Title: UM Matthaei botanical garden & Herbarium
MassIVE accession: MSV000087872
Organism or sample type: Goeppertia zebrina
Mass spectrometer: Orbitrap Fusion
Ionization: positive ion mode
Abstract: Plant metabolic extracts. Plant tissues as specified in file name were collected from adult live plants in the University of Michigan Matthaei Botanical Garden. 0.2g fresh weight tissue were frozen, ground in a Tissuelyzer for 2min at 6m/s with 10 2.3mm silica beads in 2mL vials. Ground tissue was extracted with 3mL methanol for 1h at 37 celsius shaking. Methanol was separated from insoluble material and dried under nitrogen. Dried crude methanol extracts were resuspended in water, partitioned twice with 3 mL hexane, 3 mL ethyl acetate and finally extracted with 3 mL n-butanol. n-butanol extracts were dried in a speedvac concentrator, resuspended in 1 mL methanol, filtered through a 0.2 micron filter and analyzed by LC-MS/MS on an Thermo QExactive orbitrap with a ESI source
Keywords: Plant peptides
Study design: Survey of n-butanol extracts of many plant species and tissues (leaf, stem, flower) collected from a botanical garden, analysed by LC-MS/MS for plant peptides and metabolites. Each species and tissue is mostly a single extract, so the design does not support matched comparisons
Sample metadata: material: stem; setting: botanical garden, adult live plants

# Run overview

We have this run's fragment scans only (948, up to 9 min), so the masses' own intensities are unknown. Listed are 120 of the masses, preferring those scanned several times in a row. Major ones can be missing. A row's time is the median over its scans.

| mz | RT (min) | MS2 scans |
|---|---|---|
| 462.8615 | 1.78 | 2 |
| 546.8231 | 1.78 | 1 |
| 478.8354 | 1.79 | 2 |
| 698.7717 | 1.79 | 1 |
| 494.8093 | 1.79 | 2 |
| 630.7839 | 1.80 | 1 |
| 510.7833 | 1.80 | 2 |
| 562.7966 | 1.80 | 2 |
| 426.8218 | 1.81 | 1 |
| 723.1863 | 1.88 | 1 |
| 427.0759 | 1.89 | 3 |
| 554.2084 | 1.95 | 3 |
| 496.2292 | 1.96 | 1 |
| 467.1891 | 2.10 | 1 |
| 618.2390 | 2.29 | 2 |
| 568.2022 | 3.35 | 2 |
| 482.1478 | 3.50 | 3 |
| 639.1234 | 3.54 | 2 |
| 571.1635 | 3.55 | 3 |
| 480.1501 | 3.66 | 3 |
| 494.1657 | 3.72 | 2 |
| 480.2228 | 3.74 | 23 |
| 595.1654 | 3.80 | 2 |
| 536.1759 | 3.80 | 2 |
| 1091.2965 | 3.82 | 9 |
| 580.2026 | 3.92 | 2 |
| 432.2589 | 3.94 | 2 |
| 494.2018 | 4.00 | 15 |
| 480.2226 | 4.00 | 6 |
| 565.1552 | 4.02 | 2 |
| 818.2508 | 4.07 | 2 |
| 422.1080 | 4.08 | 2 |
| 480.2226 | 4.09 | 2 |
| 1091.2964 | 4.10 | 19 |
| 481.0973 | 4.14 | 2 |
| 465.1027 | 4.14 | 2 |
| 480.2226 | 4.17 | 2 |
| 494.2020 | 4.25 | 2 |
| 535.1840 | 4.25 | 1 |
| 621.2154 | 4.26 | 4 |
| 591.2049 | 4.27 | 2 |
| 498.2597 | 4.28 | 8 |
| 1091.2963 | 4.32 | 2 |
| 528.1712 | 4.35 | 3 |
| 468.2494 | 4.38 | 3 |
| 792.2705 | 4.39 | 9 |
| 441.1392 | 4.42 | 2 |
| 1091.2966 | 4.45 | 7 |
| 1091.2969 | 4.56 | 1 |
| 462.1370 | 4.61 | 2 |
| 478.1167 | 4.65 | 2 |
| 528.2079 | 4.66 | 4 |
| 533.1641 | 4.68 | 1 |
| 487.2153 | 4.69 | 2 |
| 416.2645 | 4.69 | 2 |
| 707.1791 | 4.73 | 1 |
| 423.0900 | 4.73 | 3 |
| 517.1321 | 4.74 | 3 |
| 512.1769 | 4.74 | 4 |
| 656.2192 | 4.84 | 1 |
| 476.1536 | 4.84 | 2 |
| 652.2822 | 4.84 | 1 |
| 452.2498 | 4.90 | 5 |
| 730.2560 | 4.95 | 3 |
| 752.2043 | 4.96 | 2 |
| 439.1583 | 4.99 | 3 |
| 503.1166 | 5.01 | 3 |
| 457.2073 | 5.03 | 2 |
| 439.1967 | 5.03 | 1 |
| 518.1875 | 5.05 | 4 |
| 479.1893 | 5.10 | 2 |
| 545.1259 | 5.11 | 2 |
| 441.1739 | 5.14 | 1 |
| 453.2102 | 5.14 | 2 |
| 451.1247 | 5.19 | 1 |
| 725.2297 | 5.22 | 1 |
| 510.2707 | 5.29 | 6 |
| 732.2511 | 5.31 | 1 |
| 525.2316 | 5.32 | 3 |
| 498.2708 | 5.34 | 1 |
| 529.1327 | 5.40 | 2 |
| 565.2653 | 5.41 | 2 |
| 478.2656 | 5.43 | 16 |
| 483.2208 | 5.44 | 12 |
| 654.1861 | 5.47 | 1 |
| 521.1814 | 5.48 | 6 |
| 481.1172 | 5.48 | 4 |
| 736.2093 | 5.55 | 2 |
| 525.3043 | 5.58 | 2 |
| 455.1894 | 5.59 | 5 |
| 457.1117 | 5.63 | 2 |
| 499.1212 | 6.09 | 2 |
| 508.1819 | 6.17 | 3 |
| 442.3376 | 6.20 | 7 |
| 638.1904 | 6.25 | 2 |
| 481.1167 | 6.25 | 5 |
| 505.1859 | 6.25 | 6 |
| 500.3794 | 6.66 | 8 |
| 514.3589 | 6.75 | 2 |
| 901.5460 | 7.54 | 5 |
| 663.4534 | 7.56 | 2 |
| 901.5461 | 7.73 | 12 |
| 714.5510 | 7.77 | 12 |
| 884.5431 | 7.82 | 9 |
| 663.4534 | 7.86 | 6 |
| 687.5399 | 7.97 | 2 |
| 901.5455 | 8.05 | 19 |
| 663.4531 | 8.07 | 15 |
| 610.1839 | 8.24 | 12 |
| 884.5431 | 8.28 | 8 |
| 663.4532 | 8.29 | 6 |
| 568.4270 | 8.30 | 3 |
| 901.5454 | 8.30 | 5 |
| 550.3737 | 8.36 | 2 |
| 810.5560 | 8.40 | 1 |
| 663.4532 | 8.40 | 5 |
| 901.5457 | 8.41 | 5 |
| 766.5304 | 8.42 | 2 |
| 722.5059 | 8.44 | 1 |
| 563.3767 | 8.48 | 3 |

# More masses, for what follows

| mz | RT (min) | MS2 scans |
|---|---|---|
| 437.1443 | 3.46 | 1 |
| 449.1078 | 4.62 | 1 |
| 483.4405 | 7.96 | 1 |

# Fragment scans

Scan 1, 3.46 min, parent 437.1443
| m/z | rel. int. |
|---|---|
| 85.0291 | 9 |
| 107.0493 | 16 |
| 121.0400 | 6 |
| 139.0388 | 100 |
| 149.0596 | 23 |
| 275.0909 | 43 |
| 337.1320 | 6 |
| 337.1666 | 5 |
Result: OCC1OC(Oc2cc(O)c3c(c2)OC(c2ccc(O)cc2)C(O)C3)C(O)C(O)C1O or a close isomer (C21H24O10, [M+H]+). (p = 0.91). Likely class: Flavonoids.
Possible structures for C21H24O10 [M+H]+ (probability): OCC1OC(Oc2cc(O)c3c(c2)OC(c2ccc(O)cc2)C(O)C3)C(O)C(O)C1O 38% | epiafzelechin 3-o-beta-d-allopyranoside, OCC1OC(OC2Cc3c(O)cc(O)cc3OC2c2ccc(O)cc2)C(O)C(O)C1O 7% | OCC1OC(Oc2cc(O)cc3c2CC(O)C(c2ccc(O)cc2)O3)C(O)C(O)C1O 4% | OCC1OC(Oc2ccc(C3Oc4cc(O)cc(O)c4CC3O)cc2)C(O)C(O)C1O 4% | not listed 47%

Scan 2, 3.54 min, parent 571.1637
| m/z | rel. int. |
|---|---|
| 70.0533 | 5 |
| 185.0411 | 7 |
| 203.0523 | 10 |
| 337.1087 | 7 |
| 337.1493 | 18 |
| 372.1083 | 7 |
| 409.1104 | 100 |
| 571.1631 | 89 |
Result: Assigned product ions: 409.1104 C17H22NaO10+, 337.1493 C14H25O9+, 337.1087 C20H17O5+, 203.0523 C6H12NaO6+. [M+Na]+ of C23H32O15; probably Sibiricose A6, COc1cc(C=CC(=O)OC2C(O)C(CO)OC2(CO)OC2OC(CO)C(O)C(O)C2O)cc(OC)c1O or a near isomer. (p = 0.77)

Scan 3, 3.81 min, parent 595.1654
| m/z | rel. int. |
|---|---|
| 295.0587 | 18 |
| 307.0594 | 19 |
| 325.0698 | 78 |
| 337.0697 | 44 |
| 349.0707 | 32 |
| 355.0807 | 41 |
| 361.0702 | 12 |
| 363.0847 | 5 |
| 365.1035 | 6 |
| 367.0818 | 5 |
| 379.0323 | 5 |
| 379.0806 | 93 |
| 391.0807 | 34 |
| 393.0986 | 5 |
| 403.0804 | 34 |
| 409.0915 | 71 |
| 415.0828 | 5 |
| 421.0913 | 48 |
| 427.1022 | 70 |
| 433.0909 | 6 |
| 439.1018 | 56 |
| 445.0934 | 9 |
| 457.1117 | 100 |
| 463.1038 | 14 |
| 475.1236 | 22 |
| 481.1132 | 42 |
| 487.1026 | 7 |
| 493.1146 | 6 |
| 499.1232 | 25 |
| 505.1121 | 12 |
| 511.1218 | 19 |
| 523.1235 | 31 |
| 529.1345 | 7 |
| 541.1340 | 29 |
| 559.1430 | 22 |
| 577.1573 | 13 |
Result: Level 2: Vicenin 2 | C27H30O15 | [M+H]+ | O=c1cc(-c2ccc(O)cc2)oc2c(C3OC(CO)C(O)C(O)C3O)c(O)c(C3OC(CO)C(O)C(O)C3O)c(O)c12

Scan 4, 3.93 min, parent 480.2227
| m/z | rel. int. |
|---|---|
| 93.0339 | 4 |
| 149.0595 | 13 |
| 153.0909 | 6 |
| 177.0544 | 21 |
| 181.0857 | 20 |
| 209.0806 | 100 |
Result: Ion C24H34NO9+, likely [M+NH4]+ of C24H30O9; structure open. (p = 0.97)

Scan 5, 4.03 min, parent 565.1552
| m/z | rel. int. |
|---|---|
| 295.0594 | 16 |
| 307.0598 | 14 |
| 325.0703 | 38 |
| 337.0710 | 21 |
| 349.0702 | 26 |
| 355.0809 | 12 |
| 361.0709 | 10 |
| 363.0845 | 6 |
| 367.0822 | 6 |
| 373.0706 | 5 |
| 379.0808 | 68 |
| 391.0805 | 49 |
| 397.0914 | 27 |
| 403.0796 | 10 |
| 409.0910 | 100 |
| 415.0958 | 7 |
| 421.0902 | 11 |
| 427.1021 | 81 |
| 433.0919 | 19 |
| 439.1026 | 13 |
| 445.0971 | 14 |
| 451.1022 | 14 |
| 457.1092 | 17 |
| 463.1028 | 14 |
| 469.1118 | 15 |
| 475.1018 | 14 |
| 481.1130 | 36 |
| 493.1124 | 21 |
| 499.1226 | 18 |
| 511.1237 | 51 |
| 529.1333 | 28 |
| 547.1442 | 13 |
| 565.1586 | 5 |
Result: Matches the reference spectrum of Isoschaftoside. Formula C26H28O14, ion [M+H]+, structure O=c1cc(-c2ccc(O)cc2)oc2c(C3OC(CO)C(O)C(O)C3O)c(O)c(C3OCC(O)C(O)C3O)c(O)c12. The spectrum does not separate it from Schaftoside (O=c1cc(-c2ccc(O)cc2)oc2c(C3OCC(O)C(O)C3O)c(O)c(C3OC(CO)C(O)C(O)C3O)c(O)c12).

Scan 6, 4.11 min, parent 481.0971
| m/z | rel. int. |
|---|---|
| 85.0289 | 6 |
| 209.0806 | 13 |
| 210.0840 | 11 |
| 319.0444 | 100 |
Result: Losses: C6H10O5 (an anhydrohexose) to 319.0444. Neutral formula C21H20O13 ([M+H]+); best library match Myricetin-3-O-galactoside, SMILES O=c1c(OC2OC(CO)C(O)C(O)C2O)c(-c2cc(O)c(O)c(O)c2)oc2cc(O)cc(O)c12. Regioisomers cannot be ruled out by MS2.

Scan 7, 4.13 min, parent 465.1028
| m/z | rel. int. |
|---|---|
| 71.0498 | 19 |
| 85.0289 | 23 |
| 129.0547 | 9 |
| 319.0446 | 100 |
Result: The precursor loses C6H10O4 (an anhydro-deoxyhexose) to 319.0446. Myricitrin, C21H20O12, [M+H]+, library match (level 2). SMILES Oc1cc(-c2oc3cc(O)cc(O)c3c(=O)c2OC2OC(C)C(O)C(O)C2O)cc(O)c1O A positional isomer or stereoisomer could give the same spectrum.

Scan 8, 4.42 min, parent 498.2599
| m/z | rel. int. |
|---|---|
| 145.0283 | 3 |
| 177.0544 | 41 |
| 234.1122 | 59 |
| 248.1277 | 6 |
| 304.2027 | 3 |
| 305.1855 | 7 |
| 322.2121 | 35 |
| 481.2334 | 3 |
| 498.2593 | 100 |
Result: C27H35N3O6, seen as [M+H]+. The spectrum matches Di-feruloyl-spermidine, COc1cc(C=CC(=O)NCCCCNCCCNC(=O)C=Cc2ccc(O)c(OC)c2)ccc1O (MSI level 2).

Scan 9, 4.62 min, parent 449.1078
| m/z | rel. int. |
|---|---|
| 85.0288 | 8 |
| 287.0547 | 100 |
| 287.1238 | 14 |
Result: Fragments: 287.0547 C15H11O6+, 85.0288 C4H5O2+. [M+H]+, C21H20O11, O=c1c(OC2OC(CO)C(O)C(O)C2O)c(-c2ccc(O)cc2)oc2cc(O)cc(O)c12, Kaempferol-3-O-glucoside [level 2] Ambiguous: Kaempferol-4'-glucoside (O=c1c(O)c(-c2ccc(OC3OC(CO)C(O)C(O)C3O)cc2)oc2cc(O)cc(O)c12) fits too.

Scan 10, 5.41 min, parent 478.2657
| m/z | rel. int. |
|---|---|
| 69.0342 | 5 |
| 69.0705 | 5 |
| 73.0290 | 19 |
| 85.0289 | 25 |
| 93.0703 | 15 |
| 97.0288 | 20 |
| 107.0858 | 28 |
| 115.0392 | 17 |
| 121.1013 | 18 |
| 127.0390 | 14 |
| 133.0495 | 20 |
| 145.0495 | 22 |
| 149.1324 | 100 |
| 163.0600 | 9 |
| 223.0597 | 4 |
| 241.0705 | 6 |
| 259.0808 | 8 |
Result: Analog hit: [(1S,5R)-6,6-Dimethylbicyclo[3.1.1]hept-2-en-2-yl]methyl 6-O-alpha-L-arabinopyranosyl-beta-D-glucopyranoside | CC1(C)C2CC=C(COC3OC(COC4OCC(O)C(O)C4O)C(O)C(O)C3O)C1C2 | [M+NH4]+ | delta +14.0157 | +CH2. That gives C22H36O10 ([M+NH4]+). Most simply one more CH2 (methylated form or homolog), position undetermined. The link is tentative.

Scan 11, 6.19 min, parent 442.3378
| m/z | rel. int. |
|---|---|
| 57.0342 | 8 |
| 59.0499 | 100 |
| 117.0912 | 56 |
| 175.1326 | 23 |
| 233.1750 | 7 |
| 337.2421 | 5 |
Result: Assigned ions: 117.0912 C6H13O2+, 59.0499 C3H7O+. Likely PPG (7), CC(O)COC(C)COC(C)COC(C)COC(C)COC(C)COC(C)CO (C21H44O8, [M+NH4]+). (p = 0.86).
Possible structures for C21H44O8 [M+NH4]+ (probability): PPG (7), CC(O)COC(C)COC(C)COC(C)COC(C)COC(C)COC(C)CO 86% | CC(O)COCC(C)OCC(C)OCC(C)OCC(C)OCC(C)OCC(C)O 3% | not listed 11%

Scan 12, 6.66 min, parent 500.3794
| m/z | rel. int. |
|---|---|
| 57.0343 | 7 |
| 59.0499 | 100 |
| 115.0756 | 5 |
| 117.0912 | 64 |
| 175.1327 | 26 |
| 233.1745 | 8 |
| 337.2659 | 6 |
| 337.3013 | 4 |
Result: Fragment formulas: 233.1745 C12H25O4+, 175.1327 C9H19O3+, 117.0912 C6H13O2+, 115.0756 C6H11O2+, 59.0499 C3H7O+, 57.0343 C3H5O+. Likely PPG (8), CC(O)COC(C)COC(C)COC(C)COC(C)COC(C)COC(C)COC(C)CO (C24H50O9, [M+NH4]+). (p = 0.72).
Possible structures for C24H50O9 [M+NH4]+ (probability): PPG (8), CC(O)COC(C)COC(C)COC(C)COC(C)COC(C)COC(C)COC(C)CO 72% | CC(O)COC(C)COC(C)COC(C)COCC(C)OCC(C)OCC(C)OCC(C)O 6% | not listed 22%

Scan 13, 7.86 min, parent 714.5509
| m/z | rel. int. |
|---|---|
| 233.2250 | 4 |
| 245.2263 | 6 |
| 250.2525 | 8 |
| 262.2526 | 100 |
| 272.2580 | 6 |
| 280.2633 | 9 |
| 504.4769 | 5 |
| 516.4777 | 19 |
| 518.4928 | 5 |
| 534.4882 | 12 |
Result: A weak lead: HexCer 34:2;O3, C40H75NO9, [M+H]+. (p = 0.63)

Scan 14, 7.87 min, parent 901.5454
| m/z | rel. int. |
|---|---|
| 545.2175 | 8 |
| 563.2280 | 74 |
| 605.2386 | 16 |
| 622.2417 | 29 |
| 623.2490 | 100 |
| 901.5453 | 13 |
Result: Tentatively C=CC1=C(C)C2=NC1=CC1=NC(=C(CC)C1=CO)C=c1[nH]c3c(c1C)C(=O)C(O)(C(=O)OC)C=3C1=NC(=C2)C(C)C1CCC(=O)OCC=C(C)CCCC(C)CCCC(C)CCCC(C)C or a related isomer (C55H72N4O7, [M+H]+). (p = 0.51)

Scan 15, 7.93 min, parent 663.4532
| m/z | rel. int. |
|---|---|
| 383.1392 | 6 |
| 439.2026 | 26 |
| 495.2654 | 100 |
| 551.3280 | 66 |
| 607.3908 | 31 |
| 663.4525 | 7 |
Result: Neutral losses: C4H8 (butene) to 607.3908. Tris(2,4-di-tert-butylphenyl)phosphate, C42H63O4P, [M+H]+, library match (level 2). SMILES CC(C)(C)c1ccc(OP(=O)(Oc2ccc(C(C)(C)C)cc2C(C)(C)C)Oc2ccc(C(C)(C)C)cc2C(C)(C)C)c(C(C)(C)C)c1

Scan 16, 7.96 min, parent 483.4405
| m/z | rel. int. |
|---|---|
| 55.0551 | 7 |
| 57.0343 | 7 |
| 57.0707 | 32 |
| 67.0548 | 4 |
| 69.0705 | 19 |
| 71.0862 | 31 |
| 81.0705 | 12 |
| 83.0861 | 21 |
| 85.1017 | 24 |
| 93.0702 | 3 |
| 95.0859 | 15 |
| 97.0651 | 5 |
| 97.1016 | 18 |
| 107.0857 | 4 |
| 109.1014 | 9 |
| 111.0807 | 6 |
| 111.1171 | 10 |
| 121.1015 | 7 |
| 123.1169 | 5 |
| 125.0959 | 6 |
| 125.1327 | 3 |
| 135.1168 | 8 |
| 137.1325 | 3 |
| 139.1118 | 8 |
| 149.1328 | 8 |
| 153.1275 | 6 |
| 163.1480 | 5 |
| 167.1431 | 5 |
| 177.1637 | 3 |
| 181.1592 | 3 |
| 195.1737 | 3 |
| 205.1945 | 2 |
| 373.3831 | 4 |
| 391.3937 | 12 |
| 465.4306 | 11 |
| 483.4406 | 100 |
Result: A weak lead: MG 27:1, C30H58O4, [M+H]+. (p = 0.86)

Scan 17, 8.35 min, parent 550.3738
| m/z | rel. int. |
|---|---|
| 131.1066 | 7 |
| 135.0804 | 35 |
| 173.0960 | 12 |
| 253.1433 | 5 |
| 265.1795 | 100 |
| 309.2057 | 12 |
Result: Tentatively CCCCOCCOCC(O)COc1ccc(C(C)(C)c2ccc(OCC(O)COCCCC)cc2)cc1 (C31H48O7, [M+NH4]+). (p = 0.65).
Possible structures for C31H48O7 [M+NH4]+ (probability): CCCCOCCOCC(O)COc1ccc(C(C)(C)c2ccc(OCC(O)COCCCC)cc2)cc1 65% | CC(C)COCCOCC(O)COc1ccc(C(C)(C)c2ccc(OCC(O)COCC(C)C)cc2)cc1 (in silico) 3% | not listed 32%

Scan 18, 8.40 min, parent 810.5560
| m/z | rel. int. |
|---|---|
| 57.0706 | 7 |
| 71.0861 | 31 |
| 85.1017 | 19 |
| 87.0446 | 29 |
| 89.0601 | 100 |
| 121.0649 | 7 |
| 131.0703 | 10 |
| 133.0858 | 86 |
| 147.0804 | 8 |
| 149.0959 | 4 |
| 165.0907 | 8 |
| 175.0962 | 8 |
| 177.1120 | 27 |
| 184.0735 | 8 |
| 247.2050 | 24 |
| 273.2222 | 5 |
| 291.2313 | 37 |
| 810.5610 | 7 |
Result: Assigned product ions: 291.2313 C19H31O2+, 133.0858 C6H13O3+, 89.0601 C4H9O2+. Tentatively CCCCCCCCCc1ccc(OCCOCCOCCOCCOCCOCCOCCOCCOCCOCCOCCOCCOCCO)cc1 or a related isomer (C41H76O14, [M+NH4]+). (p = 0.52).
Possible structures for C41H76O14 [M+NH4]+ (probability): CCCCCCCCCc1ccc(OCCOCCOCCOCCOCCOCCOCCOCCOCCOCCOCCOCCOCCO)cc1 23% | CCCCCCC(C)(C)c1ccc(OCCOCCOCCOCCOCCOCCOCCOCCOCCOCCOCCOCCOCCO)cc1 5% | CCC(C)CCC(CC)c1ccc(OCCOCCOCCOCCOCCOCCOCCOCCOCCOCCOCCOCCOCCO)cc1 5% | CCCCCC(C)(CC)c1ccc(OCCOCCOCCOCCOCCOCCOCCOCCOCCOCCOCCOCCOCCO)cc1 3% | not listed 64%

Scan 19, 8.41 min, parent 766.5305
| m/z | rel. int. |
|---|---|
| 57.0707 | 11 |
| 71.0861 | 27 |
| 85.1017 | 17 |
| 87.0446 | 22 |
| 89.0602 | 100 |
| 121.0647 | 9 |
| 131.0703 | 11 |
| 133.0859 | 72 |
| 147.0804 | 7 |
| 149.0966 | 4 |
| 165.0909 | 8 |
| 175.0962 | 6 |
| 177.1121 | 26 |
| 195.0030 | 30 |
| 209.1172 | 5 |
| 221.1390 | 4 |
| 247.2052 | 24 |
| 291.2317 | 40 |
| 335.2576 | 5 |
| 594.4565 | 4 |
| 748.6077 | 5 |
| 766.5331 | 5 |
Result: Tentatively CCCCCCCCCc1ccc(OCCOCCOCCOCCOCCOCCOCCOCCOCCOCCOCCOCCO)cc1 or a related isomer (C39H72O13, [M+NH4]+). (p = 0.52).
Possible structures for C39H72O13 [M+NH4]+ (probability): CCCCCCCCCc1ccc(OCCOCCOCCOCCOCCOCCOCCOCCOCCOCCOCCOCCO)cc1 33% | CCCCCCC(C)(C)c1ccc(OCCOCCOCCOCCOCCOCCOCCOCCOCCOCCOCCOCCO)cc1 4% | not listed 63%

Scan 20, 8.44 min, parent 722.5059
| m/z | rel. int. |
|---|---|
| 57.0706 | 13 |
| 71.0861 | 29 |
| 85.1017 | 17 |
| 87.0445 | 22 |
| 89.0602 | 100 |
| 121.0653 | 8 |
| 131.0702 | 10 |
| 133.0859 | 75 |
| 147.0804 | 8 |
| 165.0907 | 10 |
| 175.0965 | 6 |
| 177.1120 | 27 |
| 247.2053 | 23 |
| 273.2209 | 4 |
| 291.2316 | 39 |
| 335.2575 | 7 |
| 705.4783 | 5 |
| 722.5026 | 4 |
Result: Tentatively CCCCCCCCCc1ccc(OCCOCCOCCOCCOCCOCCOCCOCCOCCOCCOCCO)cc1 or a related isomer (C37H68O12, [M+NH4]+). (p = 0.53).
Possible structures for C37H68O12 [M+NH4]+ (probability): CCCCCCCCCc1ccc(OCCOCCOCCOCCOCCOCCOCCOCCOCCOCCOCCO)cc1 37% | CCCCCCC(C)(C)c1ccc(OCCOCCOCCOCCOCCOCCOCCOCCOCCOCCOCCO)cc1 11% | CCC(C)CCC(CC)c1ccc(OCCOCCOCCOCCOCCOCCOCCOCCOCCOCCOCCO)cc1 6% | not listed 46%

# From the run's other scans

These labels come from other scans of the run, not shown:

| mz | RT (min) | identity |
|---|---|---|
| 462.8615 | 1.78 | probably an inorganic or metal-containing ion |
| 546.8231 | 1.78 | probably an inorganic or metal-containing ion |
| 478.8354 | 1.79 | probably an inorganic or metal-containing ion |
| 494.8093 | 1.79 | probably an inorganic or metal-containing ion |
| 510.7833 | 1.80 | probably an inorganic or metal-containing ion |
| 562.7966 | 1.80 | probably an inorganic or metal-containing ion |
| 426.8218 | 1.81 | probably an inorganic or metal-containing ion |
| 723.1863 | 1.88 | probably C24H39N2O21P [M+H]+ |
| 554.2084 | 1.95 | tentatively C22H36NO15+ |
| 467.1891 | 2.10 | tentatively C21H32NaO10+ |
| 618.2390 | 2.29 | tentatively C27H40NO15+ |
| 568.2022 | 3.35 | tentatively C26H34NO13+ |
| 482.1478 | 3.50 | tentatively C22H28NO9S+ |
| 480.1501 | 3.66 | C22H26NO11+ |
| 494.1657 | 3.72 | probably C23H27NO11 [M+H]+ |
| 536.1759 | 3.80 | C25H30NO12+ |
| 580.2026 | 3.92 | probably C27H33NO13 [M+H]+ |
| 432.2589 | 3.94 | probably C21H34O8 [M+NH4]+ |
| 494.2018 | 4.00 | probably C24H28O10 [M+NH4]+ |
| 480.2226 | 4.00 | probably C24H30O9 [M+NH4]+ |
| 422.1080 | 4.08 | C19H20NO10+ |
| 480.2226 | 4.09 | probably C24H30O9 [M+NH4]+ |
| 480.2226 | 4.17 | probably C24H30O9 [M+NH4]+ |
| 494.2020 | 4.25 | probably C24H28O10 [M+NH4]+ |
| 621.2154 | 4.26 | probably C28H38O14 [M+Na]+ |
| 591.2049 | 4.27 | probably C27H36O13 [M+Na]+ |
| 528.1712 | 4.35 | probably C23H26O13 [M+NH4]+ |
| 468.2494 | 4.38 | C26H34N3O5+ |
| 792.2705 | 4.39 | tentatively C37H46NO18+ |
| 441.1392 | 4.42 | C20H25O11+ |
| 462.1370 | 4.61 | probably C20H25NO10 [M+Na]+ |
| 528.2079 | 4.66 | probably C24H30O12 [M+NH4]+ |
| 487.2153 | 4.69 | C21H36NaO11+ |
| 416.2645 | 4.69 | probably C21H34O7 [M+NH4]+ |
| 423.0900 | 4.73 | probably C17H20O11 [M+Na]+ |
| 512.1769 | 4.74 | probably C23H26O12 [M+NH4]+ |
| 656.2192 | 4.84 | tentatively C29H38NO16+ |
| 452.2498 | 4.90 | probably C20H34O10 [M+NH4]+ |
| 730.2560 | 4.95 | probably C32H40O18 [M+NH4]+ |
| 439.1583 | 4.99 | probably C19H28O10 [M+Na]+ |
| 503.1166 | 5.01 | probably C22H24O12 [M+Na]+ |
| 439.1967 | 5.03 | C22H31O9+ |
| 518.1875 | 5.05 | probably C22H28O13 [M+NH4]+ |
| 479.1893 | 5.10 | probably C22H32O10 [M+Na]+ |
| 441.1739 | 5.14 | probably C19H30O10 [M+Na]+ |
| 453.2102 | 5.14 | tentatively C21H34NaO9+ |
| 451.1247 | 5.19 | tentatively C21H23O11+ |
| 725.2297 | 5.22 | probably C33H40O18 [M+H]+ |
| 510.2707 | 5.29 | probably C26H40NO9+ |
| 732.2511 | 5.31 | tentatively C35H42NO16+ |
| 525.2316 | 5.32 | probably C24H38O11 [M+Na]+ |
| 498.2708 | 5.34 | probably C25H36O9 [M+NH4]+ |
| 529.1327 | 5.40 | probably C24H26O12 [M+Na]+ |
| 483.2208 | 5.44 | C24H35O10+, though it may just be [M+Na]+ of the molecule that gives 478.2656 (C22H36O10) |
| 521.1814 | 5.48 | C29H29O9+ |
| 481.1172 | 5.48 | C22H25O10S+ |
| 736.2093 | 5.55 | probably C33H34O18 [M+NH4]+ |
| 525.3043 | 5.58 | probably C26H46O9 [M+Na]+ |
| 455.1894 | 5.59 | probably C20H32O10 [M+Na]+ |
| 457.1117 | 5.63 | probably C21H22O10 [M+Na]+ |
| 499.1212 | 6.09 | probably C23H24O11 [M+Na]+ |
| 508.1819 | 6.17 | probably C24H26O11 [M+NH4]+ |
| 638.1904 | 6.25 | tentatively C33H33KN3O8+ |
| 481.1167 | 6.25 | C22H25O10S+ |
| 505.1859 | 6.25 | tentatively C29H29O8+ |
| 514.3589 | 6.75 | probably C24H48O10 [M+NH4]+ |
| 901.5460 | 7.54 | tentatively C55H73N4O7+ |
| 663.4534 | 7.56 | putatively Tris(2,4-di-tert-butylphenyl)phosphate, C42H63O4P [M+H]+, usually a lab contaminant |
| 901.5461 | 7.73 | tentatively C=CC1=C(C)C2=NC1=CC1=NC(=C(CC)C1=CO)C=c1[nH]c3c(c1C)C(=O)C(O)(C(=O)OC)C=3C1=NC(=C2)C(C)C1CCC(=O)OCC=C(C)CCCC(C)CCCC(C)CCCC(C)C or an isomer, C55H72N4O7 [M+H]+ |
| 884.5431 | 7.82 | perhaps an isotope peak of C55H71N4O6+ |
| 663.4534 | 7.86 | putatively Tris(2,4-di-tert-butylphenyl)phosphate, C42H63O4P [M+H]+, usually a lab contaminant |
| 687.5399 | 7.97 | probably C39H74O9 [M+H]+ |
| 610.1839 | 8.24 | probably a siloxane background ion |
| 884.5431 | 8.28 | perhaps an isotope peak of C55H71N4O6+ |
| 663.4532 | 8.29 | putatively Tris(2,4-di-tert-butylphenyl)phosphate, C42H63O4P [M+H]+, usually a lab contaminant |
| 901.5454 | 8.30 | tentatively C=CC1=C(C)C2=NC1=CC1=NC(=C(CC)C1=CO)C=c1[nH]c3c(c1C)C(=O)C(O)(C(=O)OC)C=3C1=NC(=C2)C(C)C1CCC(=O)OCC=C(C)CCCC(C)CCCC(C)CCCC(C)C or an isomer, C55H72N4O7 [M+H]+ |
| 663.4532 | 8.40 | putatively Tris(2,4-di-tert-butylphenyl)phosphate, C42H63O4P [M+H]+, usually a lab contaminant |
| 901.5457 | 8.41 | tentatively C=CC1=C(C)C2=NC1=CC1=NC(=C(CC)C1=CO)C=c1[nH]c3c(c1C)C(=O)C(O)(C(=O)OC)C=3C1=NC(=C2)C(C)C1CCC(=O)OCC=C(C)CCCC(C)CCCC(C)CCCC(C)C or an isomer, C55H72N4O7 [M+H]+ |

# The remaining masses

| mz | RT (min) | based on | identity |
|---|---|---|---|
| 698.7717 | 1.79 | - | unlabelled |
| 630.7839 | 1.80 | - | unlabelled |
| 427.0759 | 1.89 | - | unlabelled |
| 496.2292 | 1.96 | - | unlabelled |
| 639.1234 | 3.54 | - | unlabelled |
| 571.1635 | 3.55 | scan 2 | likely Sibiricose A6 or an isomer, C23H32O15 [M+Na]+ |
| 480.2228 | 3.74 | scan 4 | probably C24H30O9 [M+NH4]+ |
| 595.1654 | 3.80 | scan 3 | putatively Vicenin 2, C27H30O15 [M+H]+ |
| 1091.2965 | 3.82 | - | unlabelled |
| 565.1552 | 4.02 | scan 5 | putatively Isoschaftoside or an isomer, C26H28O14 [M+H]+ |
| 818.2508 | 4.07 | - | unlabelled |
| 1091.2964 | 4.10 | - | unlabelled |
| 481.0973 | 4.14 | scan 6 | putatively Myricetin-3-O-galactoside or an isomer, C21H20O13 [M+H]+ |
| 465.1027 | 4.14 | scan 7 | putatively Myricitrin or an isomer, C21H20O12 [M+H]+ |
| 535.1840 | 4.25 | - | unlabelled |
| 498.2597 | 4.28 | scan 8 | putatively Di-feruloyl-spermidine, C27H35N3O6 [M+H]+ |
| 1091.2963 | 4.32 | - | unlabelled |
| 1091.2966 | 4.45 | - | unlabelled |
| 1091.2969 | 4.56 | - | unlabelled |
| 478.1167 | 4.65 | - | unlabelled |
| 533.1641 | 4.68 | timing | probably [M+Na]+ of the molecule that gives 528.2079 (C24H30O12) |
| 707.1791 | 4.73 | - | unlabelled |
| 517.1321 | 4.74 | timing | probably [M+Na]+ of the molecule that gives 512.1769 (C23H26O12) |
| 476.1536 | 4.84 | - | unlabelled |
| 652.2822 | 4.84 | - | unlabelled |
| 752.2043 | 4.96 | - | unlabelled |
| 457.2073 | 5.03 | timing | probably [M+H]+ of the molecule that gives 479.1893 (C22H32O10) |
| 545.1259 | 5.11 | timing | probably [M+2Na-H]+ of the molecule that gives 518.1875 (C22H28O13) |
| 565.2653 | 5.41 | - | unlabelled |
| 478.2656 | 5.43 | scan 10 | probably C22H36O10 [M+NH4]+ |
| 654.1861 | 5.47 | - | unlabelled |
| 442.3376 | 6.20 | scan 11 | likely PPG (7), C21H44O8 [M+NH4]+, usually a lab contaminant |
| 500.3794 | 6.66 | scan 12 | likely PPG (8), C24H50O9 [M+NH4]+, usually a lab contaminant |
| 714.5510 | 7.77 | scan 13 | tentatively HexCer 34:2;O3, C40H75NO9 [M+H]+ |
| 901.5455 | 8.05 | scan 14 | tentatively C=CC1=C(C)C2=NC1=CC1=NC(=C(CC)C1=CO)C=c1[nH]c3c(c1C)C(=O)C(O)(C(=O)OC)C=3C1=NC(=C2)C(C)C1CCC(=O)OCC=C(C)CCCC(C)CCCC(C)CCCC(C)C or an isomer, C55H72N4O7 [M+H]+ |
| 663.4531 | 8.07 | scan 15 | putatively Tris(2,4-di-tert-butylphenyl)phosphate, C42H63O4P [M+H]+, usually a lab contaminant |
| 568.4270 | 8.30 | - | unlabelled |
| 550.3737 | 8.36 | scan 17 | tentatively CCCCOCCOCC(O)COc1ccc(C(C)(C)c2ccc(OCC(O)COCCCC)cc2)cc1, C31H48O7 [M+NH4]+, usually a lab contaminant |
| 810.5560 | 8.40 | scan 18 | tentatively CCCCCCCCCc1ccc(OCCOCCOCCOCCOCCOCCOCCOCCOCCOCCOCCOCCOCCO)cc1 or an isomer, C41H76O14 [M+NH4]+, usually a lab contaminant |
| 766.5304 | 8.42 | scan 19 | tentatively CCCCCCCCCc1ccc(OCCOCCOCCOCCOCCOCCOCCOCCOCCOCCOCCOCCO)cc1 or an isomer, C39H72O13 [M+NH4]+, usually a lab contaminant |
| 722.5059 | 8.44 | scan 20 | tentatively CCCCCCCCCc1ccc(OCCOCCOCCOCCOCCOCCOCCOCCOCCOCCOCCO)cc1 or an isomer, C37H68O12 [M+NH4]+, usually a lab contaminant |
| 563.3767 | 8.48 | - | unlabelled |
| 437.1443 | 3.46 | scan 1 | OCC1OC(Oc2cc(O)c3c(c2)OC(c2ccc(O)cc2)C(O)C3)C(O)C(O)C1O or an isomer, C21H24O10 [M+H]+ |
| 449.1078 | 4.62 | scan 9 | putatively Kaempferol-3-O-glucoside or an isomer, C21H20O11 [M+H]+ |
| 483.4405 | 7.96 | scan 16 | tentatively MG 27:1, C30H58O4 [M+H]+ |

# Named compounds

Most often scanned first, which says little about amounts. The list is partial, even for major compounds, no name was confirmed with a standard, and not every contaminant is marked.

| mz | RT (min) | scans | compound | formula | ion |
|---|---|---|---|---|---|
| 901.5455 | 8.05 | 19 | tentatively C=CC1=C(C)C2=NC1=CC1=NC(=C(CC)C1=CO)C=c1[nH]c3c(c1C)C(=O)C(O)(C(=O)OC)C=3C1=NC(=C2)C(C)C1CCC(=O)OCC=C(C)CCCC(C)CCCC(C)CCCC(C)C or an isomer | C55H72N4O7 | [M+H]+ |
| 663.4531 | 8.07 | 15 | putatively Tris(2,4-di-tert-butylphenyl)phosphate, usually a lab contaminant | C42H63O4P | [M+H]+ |
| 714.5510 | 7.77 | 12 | tentatively HexCer 34:2;O3 | C40H75NO9 | [M+H]+ |
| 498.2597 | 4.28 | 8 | putatively Di-feruloyl-spermidine | C27H35N3O6 | [M+H]+ |
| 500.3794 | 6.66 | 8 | likely PPG (8), usually a lab contaminant | C24H50O9 | [M+NH4]+ |
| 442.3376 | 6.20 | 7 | likely PPG (7), usually a lab contaminant | C21H44O8 | [M+NH4]+ |
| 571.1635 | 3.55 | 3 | likely Sibiricose A6 or an isomer | C23H32O15 | [M+Na]+ |
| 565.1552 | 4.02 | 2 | putatively Isoschaftoside or an isomer | C26H28O14 | [M+H]+ |
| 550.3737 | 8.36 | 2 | tentatively CCCCOCCOCC(O)COc1ccc(C(C)(C)c2ccc(OCC(O)COCCCC)cc2)cc1, usually a lab contaminant | C31H48O7 | [M+NH4]+ |
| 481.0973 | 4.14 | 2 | putatively Myricetin-3-O-galactoside or an isomer | C21H20O13 | [M+H]+ |
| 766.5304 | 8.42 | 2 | tentatively CCCCCCCCCc1ccc(OCCOCCOCCOCCOCCOCCOCCOCCOCCOCCOCCOCCO)cc1 or an isomer, usually a lab contaminant | C39H72O13 | [M+NH4]+ |
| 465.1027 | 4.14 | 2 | putatively Myricitrin or an isomer | C21H20O12 | [M+H]+ |
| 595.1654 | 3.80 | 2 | putatively Vicenin 2 | C27H30O15 | [M+H]+ |
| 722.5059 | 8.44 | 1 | tentatively CCCCCCCCCc1ccc(OCCOCCOCCOCCOCCOCCOCCOCCOCCOCCOCCO)cc1 or an isomer, usually a lab contaminant | C37H68O12 | [M+NH4]+ |
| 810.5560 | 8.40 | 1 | tentatively CCCCCCCCCc1ccc(OCCOCCOCCOCCOCCOCCOCCOCCOCCOCCOCCOCCOCCO)cc1 or an isomer, usually a lab contaminant | C41H76O14 | [M+NH4]+ |
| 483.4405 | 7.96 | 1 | tentatively MG 27:1 | C30H58O4 | [M+H]+ |
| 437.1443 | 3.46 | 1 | OCC1OC(Oc2cc(O)c3c(c2)OC(c2ccc(O)cc2)C(O)C3)C(O)C(O)C1O or an isomer | C21H24O10 | [M+H]+ |
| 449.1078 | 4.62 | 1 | putatively Kaempferol-3-O-glucoside or an isomer | C21H20O11 | [M+H]+ |